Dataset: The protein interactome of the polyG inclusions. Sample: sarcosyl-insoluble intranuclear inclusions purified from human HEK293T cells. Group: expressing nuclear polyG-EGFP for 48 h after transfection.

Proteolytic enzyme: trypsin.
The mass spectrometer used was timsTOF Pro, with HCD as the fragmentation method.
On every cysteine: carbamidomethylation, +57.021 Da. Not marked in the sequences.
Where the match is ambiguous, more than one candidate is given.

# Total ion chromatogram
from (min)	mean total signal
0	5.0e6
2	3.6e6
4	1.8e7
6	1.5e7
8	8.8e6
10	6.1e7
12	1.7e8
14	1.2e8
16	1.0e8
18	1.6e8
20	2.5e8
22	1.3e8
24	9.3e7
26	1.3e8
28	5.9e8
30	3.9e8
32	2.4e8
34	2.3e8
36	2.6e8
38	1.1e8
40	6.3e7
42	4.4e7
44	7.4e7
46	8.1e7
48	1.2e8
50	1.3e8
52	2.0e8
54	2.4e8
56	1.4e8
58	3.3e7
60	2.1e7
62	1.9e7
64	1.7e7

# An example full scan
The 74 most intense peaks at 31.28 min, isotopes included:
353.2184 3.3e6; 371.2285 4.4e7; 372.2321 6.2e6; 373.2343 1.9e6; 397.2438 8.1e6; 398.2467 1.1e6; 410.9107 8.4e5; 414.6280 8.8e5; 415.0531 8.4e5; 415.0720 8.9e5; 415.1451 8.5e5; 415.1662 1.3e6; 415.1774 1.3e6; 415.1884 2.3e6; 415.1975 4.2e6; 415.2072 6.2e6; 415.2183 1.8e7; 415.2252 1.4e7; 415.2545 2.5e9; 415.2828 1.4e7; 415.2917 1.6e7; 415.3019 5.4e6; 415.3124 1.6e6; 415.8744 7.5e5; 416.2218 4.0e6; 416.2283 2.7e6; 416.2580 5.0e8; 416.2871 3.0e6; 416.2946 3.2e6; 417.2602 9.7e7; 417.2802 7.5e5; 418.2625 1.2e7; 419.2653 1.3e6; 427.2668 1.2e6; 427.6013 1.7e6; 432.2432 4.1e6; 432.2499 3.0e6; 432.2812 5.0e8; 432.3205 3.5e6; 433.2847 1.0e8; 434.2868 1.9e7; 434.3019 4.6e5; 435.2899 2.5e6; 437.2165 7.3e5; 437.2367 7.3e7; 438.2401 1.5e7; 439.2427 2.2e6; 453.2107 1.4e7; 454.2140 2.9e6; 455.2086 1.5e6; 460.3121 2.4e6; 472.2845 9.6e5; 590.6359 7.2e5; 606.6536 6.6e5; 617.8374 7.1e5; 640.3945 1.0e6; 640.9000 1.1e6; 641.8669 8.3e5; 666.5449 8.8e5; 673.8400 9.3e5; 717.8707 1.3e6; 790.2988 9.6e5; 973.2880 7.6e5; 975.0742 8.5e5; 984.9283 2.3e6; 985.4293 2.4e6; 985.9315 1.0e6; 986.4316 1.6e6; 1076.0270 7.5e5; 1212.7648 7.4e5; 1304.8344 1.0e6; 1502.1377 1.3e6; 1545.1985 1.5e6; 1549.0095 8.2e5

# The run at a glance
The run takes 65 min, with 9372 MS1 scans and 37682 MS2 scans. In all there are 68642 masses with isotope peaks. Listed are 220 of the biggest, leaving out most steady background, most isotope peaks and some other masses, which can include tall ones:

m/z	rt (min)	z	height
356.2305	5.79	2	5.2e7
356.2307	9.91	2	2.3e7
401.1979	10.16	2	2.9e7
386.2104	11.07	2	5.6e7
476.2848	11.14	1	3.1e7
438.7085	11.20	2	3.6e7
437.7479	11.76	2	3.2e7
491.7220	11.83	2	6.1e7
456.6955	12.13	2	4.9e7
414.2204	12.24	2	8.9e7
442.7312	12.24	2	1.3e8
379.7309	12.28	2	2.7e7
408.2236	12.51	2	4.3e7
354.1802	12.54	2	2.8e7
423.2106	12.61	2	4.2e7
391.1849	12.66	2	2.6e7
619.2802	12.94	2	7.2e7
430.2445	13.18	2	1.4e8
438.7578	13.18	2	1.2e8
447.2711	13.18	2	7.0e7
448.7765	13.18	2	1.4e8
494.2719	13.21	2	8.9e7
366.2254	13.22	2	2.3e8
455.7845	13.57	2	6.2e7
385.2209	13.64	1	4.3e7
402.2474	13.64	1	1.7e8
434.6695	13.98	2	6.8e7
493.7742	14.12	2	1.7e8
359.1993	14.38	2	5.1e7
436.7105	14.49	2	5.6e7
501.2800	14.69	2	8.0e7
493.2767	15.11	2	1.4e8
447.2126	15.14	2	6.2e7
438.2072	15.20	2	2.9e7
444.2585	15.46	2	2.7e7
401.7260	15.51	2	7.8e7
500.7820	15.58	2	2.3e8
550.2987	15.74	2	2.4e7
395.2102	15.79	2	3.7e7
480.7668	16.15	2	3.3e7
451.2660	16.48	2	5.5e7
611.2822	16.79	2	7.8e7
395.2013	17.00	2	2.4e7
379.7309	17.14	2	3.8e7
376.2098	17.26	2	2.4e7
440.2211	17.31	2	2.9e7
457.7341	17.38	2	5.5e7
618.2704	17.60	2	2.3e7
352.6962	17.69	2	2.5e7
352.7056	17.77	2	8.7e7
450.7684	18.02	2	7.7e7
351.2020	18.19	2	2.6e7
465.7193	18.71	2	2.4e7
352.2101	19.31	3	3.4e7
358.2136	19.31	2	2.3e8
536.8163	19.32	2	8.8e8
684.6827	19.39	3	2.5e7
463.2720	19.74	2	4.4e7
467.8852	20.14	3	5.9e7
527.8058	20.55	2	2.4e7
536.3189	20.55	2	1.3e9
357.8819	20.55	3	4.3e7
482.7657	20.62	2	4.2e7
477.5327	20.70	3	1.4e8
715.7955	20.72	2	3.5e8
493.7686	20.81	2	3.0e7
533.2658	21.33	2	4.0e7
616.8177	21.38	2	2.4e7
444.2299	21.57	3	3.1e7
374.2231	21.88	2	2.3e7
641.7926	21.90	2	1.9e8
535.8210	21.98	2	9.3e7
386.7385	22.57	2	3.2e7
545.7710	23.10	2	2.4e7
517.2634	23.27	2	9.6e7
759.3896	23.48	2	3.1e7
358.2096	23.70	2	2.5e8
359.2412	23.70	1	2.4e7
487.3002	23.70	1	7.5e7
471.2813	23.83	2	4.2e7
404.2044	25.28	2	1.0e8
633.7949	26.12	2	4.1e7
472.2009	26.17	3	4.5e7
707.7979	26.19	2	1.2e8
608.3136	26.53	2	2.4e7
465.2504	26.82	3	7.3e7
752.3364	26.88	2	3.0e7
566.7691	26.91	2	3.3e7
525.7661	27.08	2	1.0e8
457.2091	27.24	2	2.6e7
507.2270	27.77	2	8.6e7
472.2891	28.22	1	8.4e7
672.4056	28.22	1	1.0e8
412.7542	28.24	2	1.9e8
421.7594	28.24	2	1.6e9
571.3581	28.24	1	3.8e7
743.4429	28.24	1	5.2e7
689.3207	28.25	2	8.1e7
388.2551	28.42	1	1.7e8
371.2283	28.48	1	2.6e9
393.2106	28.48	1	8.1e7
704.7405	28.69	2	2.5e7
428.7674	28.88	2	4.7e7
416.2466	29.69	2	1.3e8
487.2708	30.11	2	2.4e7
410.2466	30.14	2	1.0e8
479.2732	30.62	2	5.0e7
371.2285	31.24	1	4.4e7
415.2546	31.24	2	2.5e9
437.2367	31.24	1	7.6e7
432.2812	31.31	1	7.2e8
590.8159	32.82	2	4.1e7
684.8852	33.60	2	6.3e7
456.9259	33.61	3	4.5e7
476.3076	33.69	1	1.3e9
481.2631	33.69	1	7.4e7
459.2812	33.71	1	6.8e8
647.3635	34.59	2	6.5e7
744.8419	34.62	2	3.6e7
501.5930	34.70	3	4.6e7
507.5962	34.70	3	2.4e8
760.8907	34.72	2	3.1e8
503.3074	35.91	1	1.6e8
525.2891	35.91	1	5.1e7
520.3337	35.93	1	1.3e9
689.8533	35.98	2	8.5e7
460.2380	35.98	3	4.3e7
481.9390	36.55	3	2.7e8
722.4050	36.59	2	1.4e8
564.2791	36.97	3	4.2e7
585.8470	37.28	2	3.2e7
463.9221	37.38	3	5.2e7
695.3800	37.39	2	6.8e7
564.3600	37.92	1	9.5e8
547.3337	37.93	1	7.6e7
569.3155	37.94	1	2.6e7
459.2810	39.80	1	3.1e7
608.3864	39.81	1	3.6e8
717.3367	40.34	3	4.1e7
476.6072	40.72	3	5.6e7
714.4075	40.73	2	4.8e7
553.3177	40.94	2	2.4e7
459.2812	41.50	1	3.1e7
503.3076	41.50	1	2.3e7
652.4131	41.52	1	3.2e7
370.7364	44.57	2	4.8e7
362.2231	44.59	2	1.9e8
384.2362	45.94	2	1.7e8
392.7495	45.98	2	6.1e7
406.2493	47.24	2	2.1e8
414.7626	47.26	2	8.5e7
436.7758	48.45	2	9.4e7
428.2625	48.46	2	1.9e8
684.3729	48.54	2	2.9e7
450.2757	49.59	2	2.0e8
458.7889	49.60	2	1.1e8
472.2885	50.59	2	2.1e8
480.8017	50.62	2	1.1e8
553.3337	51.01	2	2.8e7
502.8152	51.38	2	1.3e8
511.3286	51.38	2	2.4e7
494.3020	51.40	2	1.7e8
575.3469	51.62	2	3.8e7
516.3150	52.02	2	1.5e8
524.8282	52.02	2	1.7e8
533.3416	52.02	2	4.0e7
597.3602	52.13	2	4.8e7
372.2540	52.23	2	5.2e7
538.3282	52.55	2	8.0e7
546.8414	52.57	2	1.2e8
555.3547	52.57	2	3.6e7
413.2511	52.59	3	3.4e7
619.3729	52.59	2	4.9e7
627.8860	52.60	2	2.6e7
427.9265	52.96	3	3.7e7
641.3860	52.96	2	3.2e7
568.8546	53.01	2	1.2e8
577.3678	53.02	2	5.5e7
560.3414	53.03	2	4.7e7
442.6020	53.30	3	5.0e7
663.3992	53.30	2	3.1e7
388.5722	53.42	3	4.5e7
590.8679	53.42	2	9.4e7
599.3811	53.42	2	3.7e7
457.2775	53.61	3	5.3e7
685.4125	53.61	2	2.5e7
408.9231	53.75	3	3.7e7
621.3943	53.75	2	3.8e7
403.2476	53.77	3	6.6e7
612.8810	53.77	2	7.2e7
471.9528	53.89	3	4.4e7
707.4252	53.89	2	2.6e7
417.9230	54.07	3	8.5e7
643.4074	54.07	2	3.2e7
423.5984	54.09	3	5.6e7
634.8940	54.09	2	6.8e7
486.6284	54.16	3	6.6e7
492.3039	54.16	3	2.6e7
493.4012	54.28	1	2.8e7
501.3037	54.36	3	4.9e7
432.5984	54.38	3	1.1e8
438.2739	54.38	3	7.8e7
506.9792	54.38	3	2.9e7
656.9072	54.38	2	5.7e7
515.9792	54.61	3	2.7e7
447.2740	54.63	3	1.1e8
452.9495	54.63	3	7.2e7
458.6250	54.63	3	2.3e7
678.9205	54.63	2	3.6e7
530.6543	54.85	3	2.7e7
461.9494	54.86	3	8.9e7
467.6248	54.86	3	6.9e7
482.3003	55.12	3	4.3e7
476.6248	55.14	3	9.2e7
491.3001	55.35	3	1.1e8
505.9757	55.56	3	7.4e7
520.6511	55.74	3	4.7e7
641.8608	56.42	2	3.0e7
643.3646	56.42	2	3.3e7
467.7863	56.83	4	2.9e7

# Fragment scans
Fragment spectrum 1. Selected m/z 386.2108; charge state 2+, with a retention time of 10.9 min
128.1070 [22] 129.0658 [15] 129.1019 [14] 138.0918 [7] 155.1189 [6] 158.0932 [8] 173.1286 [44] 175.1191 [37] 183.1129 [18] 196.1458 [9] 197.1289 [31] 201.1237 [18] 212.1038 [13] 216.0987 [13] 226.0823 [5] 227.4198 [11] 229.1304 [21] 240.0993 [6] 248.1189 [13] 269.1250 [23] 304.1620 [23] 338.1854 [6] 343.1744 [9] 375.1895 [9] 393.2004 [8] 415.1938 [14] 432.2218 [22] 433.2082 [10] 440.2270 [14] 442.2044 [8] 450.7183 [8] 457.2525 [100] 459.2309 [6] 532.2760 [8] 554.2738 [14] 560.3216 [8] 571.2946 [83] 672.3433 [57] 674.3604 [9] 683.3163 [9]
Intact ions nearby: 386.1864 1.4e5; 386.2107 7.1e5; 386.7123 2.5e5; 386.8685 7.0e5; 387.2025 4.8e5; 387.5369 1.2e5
Call: VTNPNAR
Reliability: 90%
Competing matches: nothing close
Ion assignments:
ion	m/z
y1-NH3	158.0932
a2	173.1286
y1	175.1191
b2-H2O	183.1129
b2	201.1237
internal-NP	212.1038
internal-TN	216.0987
y4(2+)	229.1304
y3-NH3	343.1744
y4-NH3	440.2270
y4	457.2525
y5-NH3	554.2738
y5	571.2946
y6	672.3433

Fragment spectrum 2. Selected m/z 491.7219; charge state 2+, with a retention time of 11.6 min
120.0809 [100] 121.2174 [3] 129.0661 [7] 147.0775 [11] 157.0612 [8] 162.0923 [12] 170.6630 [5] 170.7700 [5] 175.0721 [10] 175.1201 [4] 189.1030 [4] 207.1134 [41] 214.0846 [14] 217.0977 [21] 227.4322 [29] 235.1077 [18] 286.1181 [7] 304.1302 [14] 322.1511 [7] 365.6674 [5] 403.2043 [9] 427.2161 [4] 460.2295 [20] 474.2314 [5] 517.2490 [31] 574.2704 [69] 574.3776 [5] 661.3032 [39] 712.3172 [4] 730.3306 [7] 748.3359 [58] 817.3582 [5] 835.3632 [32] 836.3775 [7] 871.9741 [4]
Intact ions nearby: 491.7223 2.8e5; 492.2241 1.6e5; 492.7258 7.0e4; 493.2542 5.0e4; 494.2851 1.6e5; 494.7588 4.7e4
Call: FSSSGGGGGGGR
Reliability: 99%
Competing matches: nothing close
Ion assignments:
ion	m/z
F immonium	120.0809
internal-SS-CO	147.0775
internal-SS-H2O	157.0612
internal-SS	175.0721
y1	175.1201
a2	207.1134
b2-H2O	217.0977
b2	235.1077
b3-H2O	304.1302
y9-H2O(2+)	322.1511
y10-H2O(2+)	365.6674
y5	403.2043
y6	460.2295
y7	517.2490
y8	574.2704
y9	661.3032
y10-H2O	730.3306
y10	748.3359
y11-H2O	817.3582
y11	835.3632

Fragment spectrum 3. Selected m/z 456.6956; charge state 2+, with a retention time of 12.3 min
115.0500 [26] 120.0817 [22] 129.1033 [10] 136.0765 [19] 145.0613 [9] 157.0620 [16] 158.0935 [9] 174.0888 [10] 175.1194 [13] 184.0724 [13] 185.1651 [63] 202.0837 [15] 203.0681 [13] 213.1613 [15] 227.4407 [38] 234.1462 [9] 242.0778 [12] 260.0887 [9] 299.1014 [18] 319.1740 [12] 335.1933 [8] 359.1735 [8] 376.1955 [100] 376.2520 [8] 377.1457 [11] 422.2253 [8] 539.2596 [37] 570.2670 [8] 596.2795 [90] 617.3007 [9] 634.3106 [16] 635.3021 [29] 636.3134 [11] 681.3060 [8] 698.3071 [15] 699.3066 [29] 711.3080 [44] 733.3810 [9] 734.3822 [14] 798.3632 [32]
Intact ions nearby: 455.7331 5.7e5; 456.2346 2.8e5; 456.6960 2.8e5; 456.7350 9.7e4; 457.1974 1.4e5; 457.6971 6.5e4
Call: GGSDGYGSGR
Reliability: 99%
Competing matches: nothing close
Ion assignments:
ion	m/z
b2	115.0500
Y immonium	136.0765
internal-GS	145.0613
y1-NH3	158.0935
a3	174.0888
y1	175.1194
b3-H2O	184.0724
b3	202.0837
internal-SD	203.0681
internal-GSD-H2O	242.0778
internal-GSD	260.0887
b4-H2O	299.1014
y3	319.1740
y4	376.1955
y5	539.2596
y6	596.2795
y7	711.3080

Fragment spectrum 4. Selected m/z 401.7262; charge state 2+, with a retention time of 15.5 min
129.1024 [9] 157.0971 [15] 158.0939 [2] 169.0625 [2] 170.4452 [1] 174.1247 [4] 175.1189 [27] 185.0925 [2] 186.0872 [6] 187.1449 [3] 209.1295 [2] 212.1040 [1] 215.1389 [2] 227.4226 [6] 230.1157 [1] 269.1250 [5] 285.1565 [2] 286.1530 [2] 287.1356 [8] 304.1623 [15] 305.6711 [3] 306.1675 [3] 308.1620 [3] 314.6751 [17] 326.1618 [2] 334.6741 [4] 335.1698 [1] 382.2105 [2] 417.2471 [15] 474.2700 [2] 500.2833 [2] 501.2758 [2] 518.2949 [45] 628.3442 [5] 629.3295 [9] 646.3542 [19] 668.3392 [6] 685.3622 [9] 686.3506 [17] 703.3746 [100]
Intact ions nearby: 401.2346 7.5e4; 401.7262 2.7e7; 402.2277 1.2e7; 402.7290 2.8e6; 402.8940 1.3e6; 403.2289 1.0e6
Call: VGQTIER
Reliability: 99%
Competing matches: nothing close
Ion assignments:
ion	m/z
a2	129.1024
b2	157.0971
y1-NH3	158.0939
y1	175.1189
internal-GQ	186.0872
internal-TI-CO	187.1449
internal-QT-H2O	212.1040
internal-TI	215.1389
internal-QT	230.1157
b3	285.1565
y2-H2O	286.1530
y2-NH3	287.1356
y2	304.1623
y5-H2O(2+)	314.6751
y3	417.2471
y4-H2O	500.2833
y4	518.2949
y5-H2O	628.3442
y5-NH3	629.3295
y5	646.3542
y6-H2O	685.3622
y6-NH3	686.3506
y6	703.3746

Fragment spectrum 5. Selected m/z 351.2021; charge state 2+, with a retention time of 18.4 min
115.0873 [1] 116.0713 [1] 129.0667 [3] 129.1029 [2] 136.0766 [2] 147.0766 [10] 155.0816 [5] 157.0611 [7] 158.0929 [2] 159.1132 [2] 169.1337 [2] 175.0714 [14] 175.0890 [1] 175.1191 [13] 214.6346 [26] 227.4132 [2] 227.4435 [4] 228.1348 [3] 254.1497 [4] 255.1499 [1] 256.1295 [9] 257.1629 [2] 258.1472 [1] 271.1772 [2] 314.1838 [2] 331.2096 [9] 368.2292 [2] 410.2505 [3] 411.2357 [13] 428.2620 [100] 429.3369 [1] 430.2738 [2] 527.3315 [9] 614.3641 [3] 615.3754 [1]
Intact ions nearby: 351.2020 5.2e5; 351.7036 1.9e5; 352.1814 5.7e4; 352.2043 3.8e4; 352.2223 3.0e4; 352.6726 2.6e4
Call: SSVPGVR
Reliability: 98%
Competing matches: nothing close
Ion assignments:
ion	m/z
a2	147.0766
internal-PG	155.0816
b2-H2O	157.0611
y1-NH3	158.0929
b2	175.0714
y1	175.1191
y4(2+)	214.6346
internal-VPG	254.1497
b3-H2O	256.1295
y2-NH3	257.1629
y3-NH3	314.1838
y3	331.2096
y4-H2O	410.2505
y4-NH3	411.2357
y4	428.2620
y5	527.3315
y6	614.3641

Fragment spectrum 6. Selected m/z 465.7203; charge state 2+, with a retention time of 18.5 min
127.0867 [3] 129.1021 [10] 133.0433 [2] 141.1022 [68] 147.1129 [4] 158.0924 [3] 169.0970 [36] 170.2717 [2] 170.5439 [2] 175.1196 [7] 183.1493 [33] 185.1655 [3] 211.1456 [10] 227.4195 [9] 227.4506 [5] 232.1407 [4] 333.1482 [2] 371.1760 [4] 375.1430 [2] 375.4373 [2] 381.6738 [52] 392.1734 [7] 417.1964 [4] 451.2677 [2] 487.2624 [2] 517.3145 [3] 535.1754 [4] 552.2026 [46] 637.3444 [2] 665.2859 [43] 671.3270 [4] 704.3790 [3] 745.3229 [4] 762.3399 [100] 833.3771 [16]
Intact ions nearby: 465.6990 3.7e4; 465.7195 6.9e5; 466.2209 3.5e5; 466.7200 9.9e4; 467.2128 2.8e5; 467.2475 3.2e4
Call: PAPLCCGR
Reliability: 99%
Competing matches: nothing close
Ion assignments:
ion	m/z
C(cam) immonium	133.0433
a2	141.1022
y1-NH3	158.0924
b2	169.0970
y1	175.1196
internal-PL-CO	183.1493
internal-PL	211.1456
y2	232.1407
y5(2+)	333.1482
internal-PLC	371.1760
y3-NH3	375.1430
y6(2+)	381.6738
y3	392.1734
y7(2+)	417.1964
y4-NH3	535.1754
y4	552.2026
y5	665.2859
y6	762.3399
y7	833.3771

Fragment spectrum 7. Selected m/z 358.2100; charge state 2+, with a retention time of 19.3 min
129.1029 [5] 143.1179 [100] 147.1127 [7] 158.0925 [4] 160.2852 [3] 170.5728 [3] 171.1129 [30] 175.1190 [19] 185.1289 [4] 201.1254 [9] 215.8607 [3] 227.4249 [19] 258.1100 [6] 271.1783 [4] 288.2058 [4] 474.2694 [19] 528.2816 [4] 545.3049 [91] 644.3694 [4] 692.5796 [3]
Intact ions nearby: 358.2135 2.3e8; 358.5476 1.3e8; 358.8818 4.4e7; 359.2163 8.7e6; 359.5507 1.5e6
Call: AVADAIR
Reliability: 95%
Competing matches: nothing close
Ion assignments:
ion	m/z
a2	143.1179
y1-NH3	158.0925
b2	171.1129
y1	175.1190
internal-AI	185.1289
internal-ADA	258.1100
y2-NH3	271.1783
y2	288.2058
y4	474.2694
y5-NH3	528.2816
y5	545.3049
y6	644.3694

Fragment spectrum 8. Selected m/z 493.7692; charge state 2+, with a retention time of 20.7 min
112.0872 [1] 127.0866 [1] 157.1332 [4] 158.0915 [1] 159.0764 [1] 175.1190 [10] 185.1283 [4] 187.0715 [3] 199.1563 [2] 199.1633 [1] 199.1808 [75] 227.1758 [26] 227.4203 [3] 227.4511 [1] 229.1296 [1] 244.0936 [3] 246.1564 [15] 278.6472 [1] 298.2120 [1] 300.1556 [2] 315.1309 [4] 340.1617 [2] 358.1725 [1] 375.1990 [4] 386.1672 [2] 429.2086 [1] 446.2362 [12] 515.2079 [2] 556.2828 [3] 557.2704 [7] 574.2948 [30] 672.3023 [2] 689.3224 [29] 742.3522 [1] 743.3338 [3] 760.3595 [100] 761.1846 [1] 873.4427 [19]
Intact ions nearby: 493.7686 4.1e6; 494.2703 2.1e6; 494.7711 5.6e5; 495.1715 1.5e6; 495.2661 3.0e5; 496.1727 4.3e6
Call: LLADQAEAR
Reliability: 99%
Competing matches: nothing close
Ion assignments:
ion	m/z
R-NH3 immonium	112.0872
internal-LA-CO	157.1332
y1-NH3	158.0915
internal-AD-CO	159.0764
y1	175.1190
internal-LA	185.1283
internal-AD	187.0715
a2	199.1808
b2	227.1758
y2-NH3	229.1296
internal-DQ	244.0936
y2	246.1564
y5-H2O(2+)	278.6472
b3	298.2120
internal-LAD	300.1556
internal-ADQ	315.1309
y3-NH3	358.1725
y3	375.1990
internal-ADQA	386.1672
y4-NH3	429.2086
y4	446.2362
y5-H2O	556.2828
y5-NH3	557.2704
y5	574.2948
y6	689.3224
y7-H2O	742.3522
y7-NH3	743.3338
y7	760.3595
y8	873.4427

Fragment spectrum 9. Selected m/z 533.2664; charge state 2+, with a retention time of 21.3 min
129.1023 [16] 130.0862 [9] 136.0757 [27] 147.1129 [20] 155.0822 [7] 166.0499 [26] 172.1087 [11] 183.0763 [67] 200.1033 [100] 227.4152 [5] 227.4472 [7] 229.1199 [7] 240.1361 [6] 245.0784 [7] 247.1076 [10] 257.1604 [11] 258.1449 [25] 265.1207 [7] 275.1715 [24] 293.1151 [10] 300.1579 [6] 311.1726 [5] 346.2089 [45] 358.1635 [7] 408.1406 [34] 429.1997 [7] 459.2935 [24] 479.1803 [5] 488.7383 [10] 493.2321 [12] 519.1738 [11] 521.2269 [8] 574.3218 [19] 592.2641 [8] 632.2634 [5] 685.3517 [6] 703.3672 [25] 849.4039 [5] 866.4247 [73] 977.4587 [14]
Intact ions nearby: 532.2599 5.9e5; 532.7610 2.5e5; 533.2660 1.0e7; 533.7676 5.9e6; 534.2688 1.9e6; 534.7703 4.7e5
Call: AQYEDIAQK
Reliability: 99%
Competing matches: nothing close
Ion assignments:
ion	m/z
y1-H2O	129.1023
y1-NH3	130.0862
Y immonium	136.0757
y1	147.1129
a2	172.1087
b2-NH3	183.0763
b2	200.1033
internal-DI	229.1199
internal-ED	245.0784
y2-H2O	257.1604
y2-NH3	258.1449
internal-YE-CO	265.1207
y2	275.1715
internal-YE	293.1151
internal-DIA	300.1579
y3	346.2089
internal-EDI	358.1635
internal-YED	408.1406
internal-EDIA	429.1997
y4	459.2935
y8-H2O(2+)	488.7383
internal-YEDI	521.2269
y5	574.3218
y6-H2O	685.3517
y6	703.3672
y7-NH3	849.4039
y7	866.4247
y8-NH3	977.4587

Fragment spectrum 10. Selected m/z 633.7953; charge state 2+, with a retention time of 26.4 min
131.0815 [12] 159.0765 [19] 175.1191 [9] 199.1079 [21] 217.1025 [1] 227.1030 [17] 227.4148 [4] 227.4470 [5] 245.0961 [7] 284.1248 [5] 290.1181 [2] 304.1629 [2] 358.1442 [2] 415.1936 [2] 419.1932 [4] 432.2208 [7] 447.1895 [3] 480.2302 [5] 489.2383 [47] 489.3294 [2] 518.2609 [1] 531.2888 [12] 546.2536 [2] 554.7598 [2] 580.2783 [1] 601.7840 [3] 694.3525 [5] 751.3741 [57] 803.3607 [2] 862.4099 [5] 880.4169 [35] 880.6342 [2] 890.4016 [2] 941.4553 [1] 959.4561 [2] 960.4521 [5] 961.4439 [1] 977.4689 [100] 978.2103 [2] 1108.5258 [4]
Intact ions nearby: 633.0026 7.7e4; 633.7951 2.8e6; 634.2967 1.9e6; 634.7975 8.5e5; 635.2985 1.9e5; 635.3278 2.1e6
Call: SAMPEGYVQER
Reliability: 99%
Competing matches: nothing close
Ion assignments:
ion	m/z
a2	131.0815
b2	159.0765
y1	175.1191
internal-PE-CO	199.1079
internal-PE	227.1030
internal-PEG	284.1248
b3	290.1181
y2	304.1629
internal-MPE	358.1442
y3-NH3	415.1936
y3	432.2208
internal-PEGY	447.1895
y8-H2O(2+)	480.2302
y8(2+)	489.2383
y4	531.2888
internal-PEGYV	546.2536
y9(2+)	554.7598
y5	694.3525
y6	751.3741
y7-H2O	862.4099
y7	880.4169
y8-H2O	959.4561
y8-NH3	960.4521
y8	977.4689

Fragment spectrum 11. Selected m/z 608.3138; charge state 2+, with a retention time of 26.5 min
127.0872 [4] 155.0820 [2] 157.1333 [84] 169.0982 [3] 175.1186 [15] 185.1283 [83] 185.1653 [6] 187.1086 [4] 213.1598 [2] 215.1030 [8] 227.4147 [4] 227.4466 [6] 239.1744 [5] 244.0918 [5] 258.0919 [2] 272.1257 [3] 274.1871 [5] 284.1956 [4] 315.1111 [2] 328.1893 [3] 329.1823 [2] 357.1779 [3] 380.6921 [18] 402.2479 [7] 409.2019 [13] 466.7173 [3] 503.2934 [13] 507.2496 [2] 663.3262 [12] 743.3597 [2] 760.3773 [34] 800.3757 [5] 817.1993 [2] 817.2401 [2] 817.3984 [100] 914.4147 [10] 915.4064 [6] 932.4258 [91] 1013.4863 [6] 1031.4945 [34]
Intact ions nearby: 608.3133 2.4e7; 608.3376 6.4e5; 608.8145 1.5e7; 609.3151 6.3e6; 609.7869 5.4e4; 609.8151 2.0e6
Call: ALVDGPCTQVR
Reliability: 99%
Competing matches: nothing close
Ion assignments:
ion	m/z
internal-GP-CO	127.0872
internal-GP	155.0820
a2	157.1333
y1	175.1186
b2	185.1283
internal-LV-CO	185.1653
internal-VD-CO	187.1086
internal-LV	213.1598
internal-VD	215.1030
internal-PC	258.0919
internal-VDG	272.1257
y2	274.1871
b3	284.1956
internal-GPC	315.1111
internal-LVD	328.1893
internal-TQV	329.1823
y6(2+)	380.6921
y3	402.2479
y7(2+)	409.2019
y8(2+)	466.7173
y4	503.2934
y9-H2O(2+)	507.2496
y5	663.3262
y6	760.3773
y7-NH3	800.3757
y7	817.3984
y8-H2O	914.4147
y8-NH3	915.4064
y8	932.4258
y9-H2O	1013.4863
y9	1031.4945

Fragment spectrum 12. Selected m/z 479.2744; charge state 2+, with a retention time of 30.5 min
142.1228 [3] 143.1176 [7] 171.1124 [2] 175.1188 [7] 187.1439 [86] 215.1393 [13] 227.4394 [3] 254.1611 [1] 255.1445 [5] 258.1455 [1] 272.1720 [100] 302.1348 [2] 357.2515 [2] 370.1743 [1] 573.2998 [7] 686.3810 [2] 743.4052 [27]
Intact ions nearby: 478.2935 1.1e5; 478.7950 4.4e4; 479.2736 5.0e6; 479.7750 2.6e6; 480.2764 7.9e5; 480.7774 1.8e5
Call: TIGISVDPR
Reliability: 99%
Competing matches: nothing close
Ion assignments:
ion	m/z
internal-IG-CO	143.1176
internal-IG	171.1124
y1	175.1188
a2	187.1439
b2	215.1393
y2-H2O	254.1611
y2-NH3	255.1445
internal-GIS	258.1455
y2	272.1720
internal-SVD	302.1348
y3-NH3	370.1743
y5	573.2998
y7	743.4052

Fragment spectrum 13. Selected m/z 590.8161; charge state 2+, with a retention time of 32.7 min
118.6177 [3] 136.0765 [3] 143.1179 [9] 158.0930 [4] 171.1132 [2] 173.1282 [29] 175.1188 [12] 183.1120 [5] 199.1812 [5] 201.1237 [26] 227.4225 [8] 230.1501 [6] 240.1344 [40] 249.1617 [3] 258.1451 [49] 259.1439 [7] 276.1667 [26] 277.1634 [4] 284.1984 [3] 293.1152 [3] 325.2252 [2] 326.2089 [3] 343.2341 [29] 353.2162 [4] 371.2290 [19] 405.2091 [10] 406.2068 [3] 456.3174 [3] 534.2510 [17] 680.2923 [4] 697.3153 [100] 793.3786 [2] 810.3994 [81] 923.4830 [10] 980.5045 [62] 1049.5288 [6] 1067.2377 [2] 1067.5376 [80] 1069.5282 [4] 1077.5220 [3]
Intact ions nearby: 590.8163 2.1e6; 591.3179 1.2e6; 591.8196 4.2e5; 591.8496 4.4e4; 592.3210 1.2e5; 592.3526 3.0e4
Call: ISGLIYEETR
Reliability: 99%
Competing matches: nothing close
Ion assignments:
ion	m/z
Y immonium	136.0765
internal-GL-CO	143.1179
y1-NH3	158.0930
internal-GL	171.1132
a2	173.1282
y1	175.1188
b2-H2O	183.1120
b2	201.1237
a3	230.1501
b3-H2O	240.1344
b3	258.1451
y2	276.1667
internal-GLI	284.1984
internal-YE	293.1152
a4	343.2341
b4-H2O	353.2162
b4	371.2290
y3	405.2091
y4	534.2510
y5-NH3	680.2923
y5	697.3153
y6-NH3	793.3786
y6	810.3994
y7	923.4830
y8	980.5045
y9-H2O	1049.5288
y9	1067.5376

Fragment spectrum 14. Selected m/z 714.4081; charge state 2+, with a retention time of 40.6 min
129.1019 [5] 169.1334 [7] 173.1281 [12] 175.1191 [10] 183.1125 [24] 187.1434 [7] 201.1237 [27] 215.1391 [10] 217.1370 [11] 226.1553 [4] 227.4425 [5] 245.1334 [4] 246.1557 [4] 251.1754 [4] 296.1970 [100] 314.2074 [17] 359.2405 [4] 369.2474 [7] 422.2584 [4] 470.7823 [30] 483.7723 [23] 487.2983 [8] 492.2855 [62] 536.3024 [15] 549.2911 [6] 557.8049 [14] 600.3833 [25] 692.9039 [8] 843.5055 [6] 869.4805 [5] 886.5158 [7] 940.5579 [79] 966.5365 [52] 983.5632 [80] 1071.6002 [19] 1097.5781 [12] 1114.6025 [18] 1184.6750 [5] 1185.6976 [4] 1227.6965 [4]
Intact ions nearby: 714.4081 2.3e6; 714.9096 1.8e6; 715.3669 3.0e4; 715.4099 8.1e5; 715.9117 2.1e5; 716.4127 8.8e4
Call: VTIMPK[Carbamyl]DIQLAR
Reliability: 90%
Competing matches: nothing close
Ion assignments:
ion	m/z
a2	173.1281
y1	175.1191
b2-H2O	183.1125
internal-TI-CO	187.1434
b2	201.1237
internal-TI	215.1391
internal-IM-CO	217.1370
internal-IM	245.1334
y2	246.1557
b3-H2O	296.1970
b3	314.2074
y3	359.2405
y8-NH3(2+)	483.7723
y4	487.2983
y8(2+)	492.2855
y9-NH3(2+)	549.2911
y9(2+)	557.8049
y5	600.3833
y7-NH3	869.4805
y7	886.5158
y8-NH3	966.5365
y8	983.5632
y9-NH3	1097.5781
y9	1114.6025
y10	1227.6965

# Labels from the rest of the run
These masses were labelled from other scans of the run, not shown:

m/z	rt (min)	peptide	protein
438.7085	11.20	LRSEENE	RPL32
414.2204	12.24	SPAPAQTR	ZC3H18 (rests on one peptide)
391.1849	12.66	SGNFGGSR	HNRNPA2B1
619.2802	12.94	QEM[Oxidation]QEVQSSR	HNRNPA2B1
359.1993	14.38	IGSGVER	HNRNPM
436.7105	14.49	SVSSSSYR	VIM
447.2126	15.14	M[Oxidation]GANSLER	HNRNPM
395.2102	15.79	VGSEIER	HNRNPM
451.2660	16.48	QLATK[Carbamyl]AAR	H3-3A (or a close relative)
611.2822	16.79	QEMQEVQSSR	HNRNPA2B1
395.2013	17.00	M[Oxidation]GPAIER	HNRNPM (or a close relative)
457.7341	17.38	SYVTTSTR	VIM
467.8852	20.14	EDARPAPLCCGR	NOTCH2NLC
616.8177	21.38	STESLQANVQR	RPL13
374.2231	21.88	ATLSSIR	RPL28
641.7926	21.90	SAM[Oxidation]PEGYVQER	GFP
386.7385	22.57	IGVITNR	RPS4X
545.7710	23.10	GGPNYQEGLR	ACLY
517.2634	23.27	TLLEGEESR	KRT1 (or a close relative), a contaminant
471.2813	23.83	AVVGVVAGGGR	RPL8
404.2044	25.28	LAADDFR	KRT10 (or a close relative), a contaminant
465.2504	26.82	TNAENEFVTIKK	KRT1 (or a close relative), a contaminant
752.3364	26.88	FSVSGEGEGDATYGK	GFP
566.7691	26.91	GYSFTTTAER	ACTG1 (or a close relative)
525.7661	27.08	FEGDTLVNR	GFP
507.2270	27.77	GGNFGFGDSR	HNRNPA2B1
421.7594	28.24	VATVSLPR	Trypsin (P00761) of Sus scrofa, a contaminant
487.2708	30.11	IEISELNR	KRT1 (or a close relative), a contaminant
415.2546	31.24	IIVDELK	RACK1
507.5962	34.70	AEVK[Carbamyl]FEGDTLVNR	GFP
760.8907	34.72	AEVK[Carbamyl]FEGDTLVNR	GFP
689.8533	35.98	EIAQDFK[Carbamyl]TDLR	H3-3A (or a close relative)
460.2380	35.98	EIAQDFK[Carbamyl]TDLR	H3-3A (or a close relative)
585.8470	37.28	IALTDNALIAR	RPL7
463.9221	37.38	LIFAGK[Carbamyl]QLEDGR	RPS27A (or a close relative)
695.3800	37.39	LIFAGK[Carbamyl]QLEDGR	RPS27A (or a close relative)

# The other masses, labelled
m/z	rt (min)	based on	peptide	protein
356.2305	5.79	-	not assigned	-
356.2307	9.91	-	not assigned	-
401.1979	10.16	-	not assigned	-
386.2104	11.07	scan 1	VTNPNAR	RPL32
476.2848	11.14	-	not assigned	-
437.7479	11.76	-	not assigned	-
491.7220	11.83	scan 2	FSSSGGGGGGGR	KRT9 (or a close relative), a contaminant
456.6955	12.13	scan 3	GGSDGYGSGR	HNRNPA2B1
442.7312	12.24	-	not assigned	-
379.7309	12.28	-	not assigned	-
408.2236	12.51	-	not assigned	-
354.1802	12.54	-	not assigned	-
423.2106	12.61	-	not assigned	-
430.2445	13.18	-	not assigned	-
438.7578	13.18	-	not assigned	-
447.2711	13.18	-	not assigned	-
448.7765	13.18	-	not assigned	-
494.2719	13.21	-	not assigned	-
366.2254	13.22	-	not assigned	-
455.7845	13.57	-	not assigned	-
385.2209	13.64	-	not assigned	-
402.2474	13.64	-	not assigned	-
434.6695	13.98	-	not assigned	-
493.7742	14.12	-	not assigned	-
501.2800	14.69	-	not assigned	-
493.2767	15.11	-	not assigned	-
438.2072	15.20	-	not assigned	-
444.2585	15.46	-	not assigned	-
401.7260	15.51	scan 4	VGQTIER	HNRNPM
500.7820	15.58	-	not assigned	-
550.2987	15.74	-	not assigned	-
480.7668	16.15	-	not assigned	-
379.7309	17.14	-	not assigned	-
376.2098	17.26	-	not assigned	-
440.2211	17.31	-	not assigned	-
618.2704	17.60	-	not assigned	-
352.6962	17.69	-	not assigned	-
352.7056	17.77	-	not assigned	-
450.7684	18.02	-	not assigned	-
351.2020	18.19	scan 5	SSVPGVR	VIM
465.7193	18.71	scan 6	PAPLCCGR	NOTCH2NLC
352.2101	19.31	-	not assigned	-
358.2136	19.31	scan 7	AVADAIR	CCT4
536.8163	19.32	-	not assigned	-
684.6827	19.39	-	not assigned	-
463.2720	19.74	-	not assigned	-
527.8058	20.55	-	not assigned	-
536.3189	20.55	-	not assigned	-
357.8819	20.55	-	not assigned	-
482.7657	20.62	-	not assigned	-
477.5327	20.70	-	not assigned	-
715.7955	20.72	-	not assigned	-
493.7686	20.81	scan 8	LLADQAEAR	RPL19
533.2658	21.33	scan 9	AQYEDIAQK	KRT1 (or a close relative), a contaminant
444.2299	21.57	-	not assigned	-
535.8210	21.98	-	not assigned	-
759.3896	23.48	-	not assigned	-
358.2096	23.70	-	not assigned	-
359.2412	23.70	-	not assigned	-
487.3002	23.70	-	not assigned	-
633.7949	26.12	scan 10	SAMPEGYVQER	GFP
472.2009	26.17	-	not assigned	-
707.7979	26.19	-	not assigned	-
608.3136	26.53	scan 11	ALVDGPCTQVR	RPL14
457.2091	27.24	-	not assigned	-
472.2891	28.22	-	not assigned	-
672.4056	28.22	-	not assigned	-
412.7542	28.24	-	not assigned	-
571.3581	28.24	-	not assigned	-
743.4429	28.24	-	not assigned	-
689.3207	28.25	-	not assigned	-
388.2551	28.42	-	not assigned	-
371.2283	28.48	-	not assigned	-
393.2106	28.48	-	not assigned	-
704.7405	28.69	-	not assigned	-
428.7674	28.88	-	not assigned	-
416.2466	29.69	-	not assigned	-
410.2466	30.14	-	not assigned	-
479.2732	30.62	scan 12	TIGISVDPR	RPL13
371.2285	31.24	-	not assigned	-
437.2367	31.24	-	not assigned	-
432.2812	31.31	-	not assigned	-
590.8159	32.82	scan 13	ISGLIYEETR	H4C1
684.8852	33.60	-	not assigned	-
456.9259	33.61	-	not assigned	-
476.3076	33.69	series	probably an ethoxylated polymer, one of a series with steps of C2H4O	-
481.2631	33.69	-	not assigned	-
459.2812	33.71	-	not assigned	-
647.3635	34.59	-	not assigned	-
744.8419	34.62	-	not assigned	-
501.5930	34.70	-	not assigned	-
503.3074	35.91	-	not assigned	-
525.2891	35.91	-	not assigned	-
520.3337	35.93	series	probably an ethoxylated polymer, one of a series with steps of C2H4O	-
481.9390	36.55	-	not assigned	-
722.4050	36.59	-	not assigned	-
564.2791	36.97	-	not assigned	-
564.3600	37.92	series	probably an ethoxylated polymer, one of a series with steps of C2H4O	-
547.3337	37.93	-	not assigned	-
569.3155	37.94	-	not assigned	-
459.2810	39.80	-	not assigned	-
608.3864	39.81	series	probably an ethoxylated polymer, one of a series with steps of C2H4O	-
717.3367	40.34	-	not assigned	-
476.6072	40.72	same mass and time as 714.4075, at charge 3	VTIMPK[Carbamyl]DIQLAR	H3-3A (or a close relative)
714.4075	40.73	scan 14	VTIMPK[Carbamyl]DIQLAR	H3-3A (or a close relative)
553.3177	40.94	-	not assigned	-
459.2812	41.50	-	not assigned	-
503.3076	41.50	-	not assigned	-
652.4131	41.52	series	probably an ethoxylated polymer, one of a series with steps of C2H4O	-
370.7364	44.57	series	probably an ethoxylated polymer, one of a series with steps of C2H4O	-
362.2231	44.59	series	probably an ethoxylated polymer, one of a series with steps of C2H4O	-
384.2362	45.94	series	probably an ethoxylated polymer, one of a series with steps of C2H4O	-
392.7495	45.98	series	probably an ethoxylated polymer, one of a series with steps of C2H4O	-
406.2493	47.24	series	probably an ethoxylated polymer, one of a series with steps of C2H4O	-
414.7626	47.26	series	probably an ethoxylated polymer, one of a series with steps of C2H4O	-
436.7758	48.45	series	probably an ethoxylated polymer, one of a series with steps of C2H4O	-
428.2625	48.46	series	probably an ethoxylated polymer, one of a series with steps of C2H4O	-
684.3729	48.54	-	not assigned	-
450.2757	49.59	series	probably an ethoxylated polymer, one of a series with steps of C2H4O	-
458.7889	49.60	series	probably an ethoxylated polymer, one of a series with steps of C2H4O	-
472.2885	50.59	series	probably an ethoxylated polymer, one of a series with steps of C2H4O	-
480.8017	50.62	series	probably an ethoxylated polymer, one of a series with steps of C2H4O	-
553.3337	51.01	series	probably an ethoxylated polymer, one of a series with steps of C2H4O	-
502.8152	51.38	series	probably an ethoxylated polymer, one of a series with steps of C2H4O	-
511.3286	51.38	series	probably an ethoxylated polymer, one of a series with steps of C2H4O	-
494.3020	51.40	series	probably an ethoxylated polymer, one of a series with steps of C2H4O	-
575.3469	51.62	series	probably an ethoxylated polymer, one of a series with steps of C2H4O	-
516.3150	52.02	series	probably an ethoxylated polymer, one of a series with steps of C2H4O	-
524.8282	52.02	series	probably an ethoxylated polymer, one of a series with steps of C2H4O	-
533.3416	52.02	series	probably an ethoxylated polymer, one of a series with steps of C2H4O	-
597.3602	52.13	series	probably an ethoxylated polymer, one of a series with steps of C2H4O	-
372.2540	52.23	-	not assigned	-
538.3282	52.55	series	probably an ethoxylated polymer, one of a series with steps of C2H4O	-
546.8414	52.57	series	probably an ethoxylated polymer, one of a series with steps of C2H4O	-
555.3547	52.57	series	probably an ethoxylated polymer, one of a series with steps of C2H4O	-
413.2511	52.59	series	probably an ethoxylated polymer, one of a series with steps of C2H4O	-
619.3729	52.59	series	probably an ethoxylated polymer, one of a series with steps of C2H4O	-
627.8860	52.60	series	probably an ethoxylated polymer, one of a series with steps of C2H4O	-
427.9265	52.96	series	probably an ethoxylated polymer, one of a series with steps of C2H4O	-
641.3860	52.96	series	probably an ethoxylated polymer, one of a series with steps of C2H4O	-
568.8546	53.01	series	probably an ethoxylated polymer, one of a series with steps of C2H4O	-
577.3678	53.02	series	probably an ethoxylated polymer, one of a series with steps of C2H4O	-
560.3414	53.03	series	probably an ethoxylated polymer, one of a series with steps of C2H4O	-
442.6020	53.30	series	probably an ethoxylated polymer, one of a series with steps of C2H4O	-
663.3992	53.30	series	probably an ethoxylated polymer, one of a series with steps of C2H4O	-
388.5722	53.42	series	probably an ethoxylated polymer, one of a series with steps of C2H4O	-
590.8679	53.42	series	probably an ethoxylated polymer, one of a series with steps of C2H4O	-
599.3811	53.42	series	probably an ethoxylated polymer, one of a series with steps of C2H4O	-
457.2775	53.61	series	probably an ethoxylated polymer, one of a series with steps of C2H4O	-
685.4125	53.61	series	probably an ethoxylated polymer, one of a series with steps of C2H4O	-
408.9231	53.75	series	probably an ethoxylated polymer, one of a series with steps of C2H4O	-
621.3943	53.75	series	probably an ethoxylated polymer, one of a series with steps of C2H4O	-
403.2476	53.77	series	probably an ethoxylated polymer, one of a series with steps of C2H4O	-
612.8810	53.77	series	probably an ethoxylated polymer, one of a series with steps of C2H4O	-
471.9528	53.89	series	probably an ethoxylated polymer, one of a series with steps of C2H4O	-
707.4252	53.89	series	probably an ethoxylated polymer, one of a series with steps of C2H4O	-
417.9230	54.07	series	probably an ethoxylated polymer, one of a series with steps of C2H4O	-
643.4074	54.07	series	probably an ethoxylated polymer, one of a series with steps of C2H4O	-
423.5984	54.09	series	probably an ethoxylated polymer, one of a series with steps of C2H4O	-
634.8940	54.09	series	probably an ethoxylated polymer, one of a series with steps of C2H4O	-
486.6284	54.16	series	probably an ethoxylated polymer, one of a series with steps of C2H4O	-
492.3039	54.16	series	probably an ethoxylated polymer, one of a series with steps of C2H4O	-
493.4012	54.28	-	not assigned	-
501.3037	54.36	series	probably an ethoxylated polymer, one of a series with steps of C2H4O	-
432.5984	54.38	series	probably an ethoxylated polymer, one of a series with steps of C2H4O	-
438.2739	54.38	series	probably an ethoxylated polymer, one of a series with steps of C2H4O	-
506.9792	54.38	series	probably an ethoxylated polymer, one of a series with steps of C2H4O	-
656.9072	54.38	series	probably an ethoxylated polymer, one of a series with steps of C2H4O	-
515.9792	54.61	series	probably an ethoxylated polymer, one of a series with steps of C2H4O	-
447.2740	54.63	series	probably an ethoxylated polymer, one of a series with steps of C2H4O	-
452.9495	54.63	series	probably an ethoxylated polymer, one of a series with steps of C2H4O	-
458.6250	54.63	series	probably an ethoxylated polymer, one of a series with steps of C2H4O	-
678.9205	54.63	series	probably an ethoxylated polymer, one of a series with steps of C2H4O	-
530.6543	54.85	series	probably an ethoxylated polymer, one of a series with steps of C2H4O	-
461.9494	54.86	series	probably an ethoxylated polymer, one of a series with steps of C2H4O	-
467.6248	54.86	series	probably an ethoxylated polymer, one of a series with steps of C2H4O	-
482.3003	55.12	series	probably an ethoxylated polymer, one of a series with steps of C2H4O	-
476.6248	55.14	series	probably an ethoxylated polymer, one of a series with steps of C2H4O	-
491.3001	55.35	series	probably an ethoxylated polymer, one of a series with steps of C2H4O	-
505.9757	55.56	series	probably an ethoxylated polymer, one of a series with steps of C2H4O	-
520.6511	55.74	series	probably an ethoxylated polymer, one of a series with steps of C2H4O	-
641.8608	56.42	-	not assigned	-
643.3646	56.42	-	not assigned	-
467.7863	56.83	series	probably an ethoxylated polymer, one of a series with steps of C2H4O	-

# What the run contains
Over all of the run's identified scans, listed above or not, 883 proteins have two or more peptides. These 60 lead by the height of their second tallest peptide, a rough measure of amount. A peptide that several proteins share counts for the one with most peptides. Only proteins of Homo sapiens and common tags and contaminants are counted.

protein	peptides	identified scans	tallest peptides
Green fluorescent protein (GFP, P42212, Aequorea victoria)	19	38	3.1e8 1.9e8 1.0e8
Keratin, type II cytoskeletal 1 (KRT1, P04264), a common contaminant	44	75	1.2e8 9.6e7 7.3e7
Heterogeneous nuclear ribonucleoproteins A2/B1 (HNRNPA2B1, P22626)	15	37	8.6e7 7.8e7 4.9e7
Heterogeneous nuclear ribonucleoprotein M (HNRNPM, P52272)	39	64	7.8e7 6.2e7 5.1e7
Vimentin (VIM, P08670)	41	59	5.6e7 5.5e7 2.6e7
Histone H3.3 (H3-3A, P84243)	16	32	8.5e7 5.5e7 4.8e7
Keratin, type I cytoskeletal 9 (KRT9, P35527), a common contaminant	22	41	6.1e7 4.1e7 2.2e7
Ubiquitin-ribosomal protein eS31 fusion protein (RPS27A, P62979)	13	35	6.8e7 4.0e7 6.9e6
Large ribosomal subunit protein eL32 (RPL32, P62910)	5	5	5.6e7 3.6e7 5.6e5
Keratin, type I cytoskeletal 10 (KRT10, P13645), a common contaminant	28	41	1.0e8 2.5e7 2.1e7
Large ribosomal subunit protein eL13 (RPL13, P26373)	13	20	5.0e7 2.4e7 5.5e6
Notch homolog 2 N-terminal-like protein C (NOTCH2NLC, P0DPK4)	6	10	5.9e7 2.4e7 9.4e6
Keratin, type II cytoskeletal 2 epidermal (KRT2, P35908), a common contaminant	27	34	2.2e7 1.7e7 1.1e7
Actin, cytoplasmic 2 (ACTG1, P63261)	24	34	3.3e7 1.7e7 1.3e7
Trypsin (P00761, Sus scrofa), a common contaminant	6	18	1.6e9 1.7e7 5.2e5
Large ribosomal subunit protein eL24 (RPL24, P83731)	11	14	1.6e7 1.6e7 3.8e6
Large ribosomal subunit protein uL2 (RPL8, P62917)	10	13	4.2e7 1.6e7 1.5e7
Small ribosomal subunit protein uS11 (RPS14, P62263)	8	10	2.1e7 1.6e7 7.9e6
Probable ATP-dependent RNA helicase DDX5 (DDX5, P17844)	33	40	1.9e7 1.4e7 1.2e7
Histone H4 (H4C1, P62805)	11	21	4.1e7 1.2e7 7.5e6
Small ribosomal subunit protein RACK1 (RACK1, P63244)	8	10	2.5e9 1.1e7 3.4e6
Keratin, type I cytoskeletal 14 (KRT14, P02533), a common contaminant	22	30	1.8e7 1.0e7 8.5e6
Heterogeneous nuclear ribonucleoprotein A1 (HNRNPA1, P09651)	8	12	1.7e7 9.3e6 5.9e6
Large ribosomal subunit protein uL4 (RPL4, P36578)	20	23	1.1e7 9.2e6 3.3e6
Heterogeneous nuclear ribonucleoprotein U (HNRNPU, Q00839)	27	38	1.5e7 8.6e6 8.3e6
Large ribosomal subunit protein uL15 (RPL27A, P46776)	5	7	1.4e7 8.0e6 7.9e6
Splicing factor, proline- and glutamine-rich (SFPQ, P23246)	15	19	9.2e6 7.3e6 2.5e6
Histone H1.4 (H1-4, P10412)	16	19	7.9e6 7.2e6 5.0e6
Elongation factor 1-alpha 1 (EEF1A1, P68104) (or a close relative)	13	16	1.2e7 7.1e6 3.7e6
Serine/arginine-rich splicing factor 6 (SRSF6, Q13247)	9	14	1.6e7 7.1e6 1.9e6
ATP-dependent RNA helicase A (DHX9, Q08211)	22	24	7.4e6 6.9e6 5.1e6
ADP/ATP translocase 2 (SLC25A5, P05141)	8	8	1.1e7 6.7e6 6.1e6
Pyruvate kinase PKM (PKM, P14618)	14	18	1.4e7 6.5e6 1.6e6
Large ribosomal subunit protein eL34 (RPL34, P49207)	10	16	7.9e6 6.3e6 6.1e6
Keratin, type II cytoskeletal 8 (KRT8, P05787)	19	24	1.8e7 6.0e6 4.6e6
Tubulin beta chain (TUBB, P07437)	19	42	1.3e7 5.9e6 3.4e6
Glyceraldehyde-3-phosphate dehydrogenase (GAPDH, P04406)	11	16	1.2e7 5.6e6 4.9e6
RNA-binding motif protein, X chromosome (RBMX, P38159)	25	31	7.4e6 5.5e6 4.8e6
Small ribosomal subunit protein eS6 (RPS6, P62753)	10	13	1.8e7 5.4e6 4.4e6
TATA-binding protein-associated factor 2N (TAF15, Q92804)	4	6	9.1e6 5.4e6 2.4e6
Large ribosomal subunit protein eL29 (RPL29, P47914)	5	5	1.4e7 5.4e6 4.9e6
Large ribosomal subunit protein eL37 (RPL37, P61927)	3	3	5.7e6 5.4e6 5.0e6
Nucleolin (NCL, P19338)	35	41	1.8e7 5.3e6 3.6e6
Transformer-2 protein homolog alpha (TRA2A, Q13595)	11	17	7.5e6 5.3e6 5.2e6
Histone H2A type 1-A (H2AC1, Q96QV6) (or a close relative)	5	7	4.3e7 5.2e6 7.2e5
RNA-binding protein 14 (RBM14, Q96PK6)	21	26	5.6e6 5.0e6 3.3e6
Large ribosomal subunit protein uL13 (RPL13A, P40429)	6	6	6.1e6 5.0e6 2.8e6
Heterogeneous nuclear ribonucleoprotein L (HNRNPL, P14866)	10	13	8.9e6 4.8e6 1.7e6
Large ribosomal subunit protein uL16 (RPL10, P27635)	9	10	1.4e7 4.8e6 3.4e6
Small ubiquitin-related modifier 2 (SUMO2, P61956)	6	8	1.8e7 4.8e6 4.5e6
Keratin, type II cytoskeletal 5 (KRT5, P13647), a common contaminant	18	22	1.3e7 4.7e6 3.2e6
Large ribosomal subunit protein eL20 (RPL18A, Q02543)	11	12	1.0e7 4.4e6 2.2e6
Serine hydroxymethyltransferase, mitochondrial (SHMT2, P34897)	10	11	5.8e6 4.4e6 9.8e5
Poly(rC)-binding protein 1 (PCBP1, Q15365)	7	8	5.0e6 4.4e6 4.2e6
Tubulin alpha-1A chain (TUBA1A, Q71U36) (or a close relative)	13	18	4.8e6 4.3e6 3.1e6
Keratin, type I cytoskeletal 18 (KRT18, P05783)	16	18	8.6e6 4.2e6 3.9e6
Large ribosomal subunit protein eL8 (RPL7A, P62424)	14	17	1.1e7 4.2e6 3.9e6
Small ribosomal subunit protein uS4 (RPS9, P46781)	12	16	4.6e6 4.2e6 3.7e6
Large ribosomal subunit protein eL19 (RPL19, P84098)	4	4	3.0e7 4.2e6 1.1e6
Large ribosomal subunit protein uL3 (RPL3, P39023)	20	21	1.1e7 4.1e6 3.7e6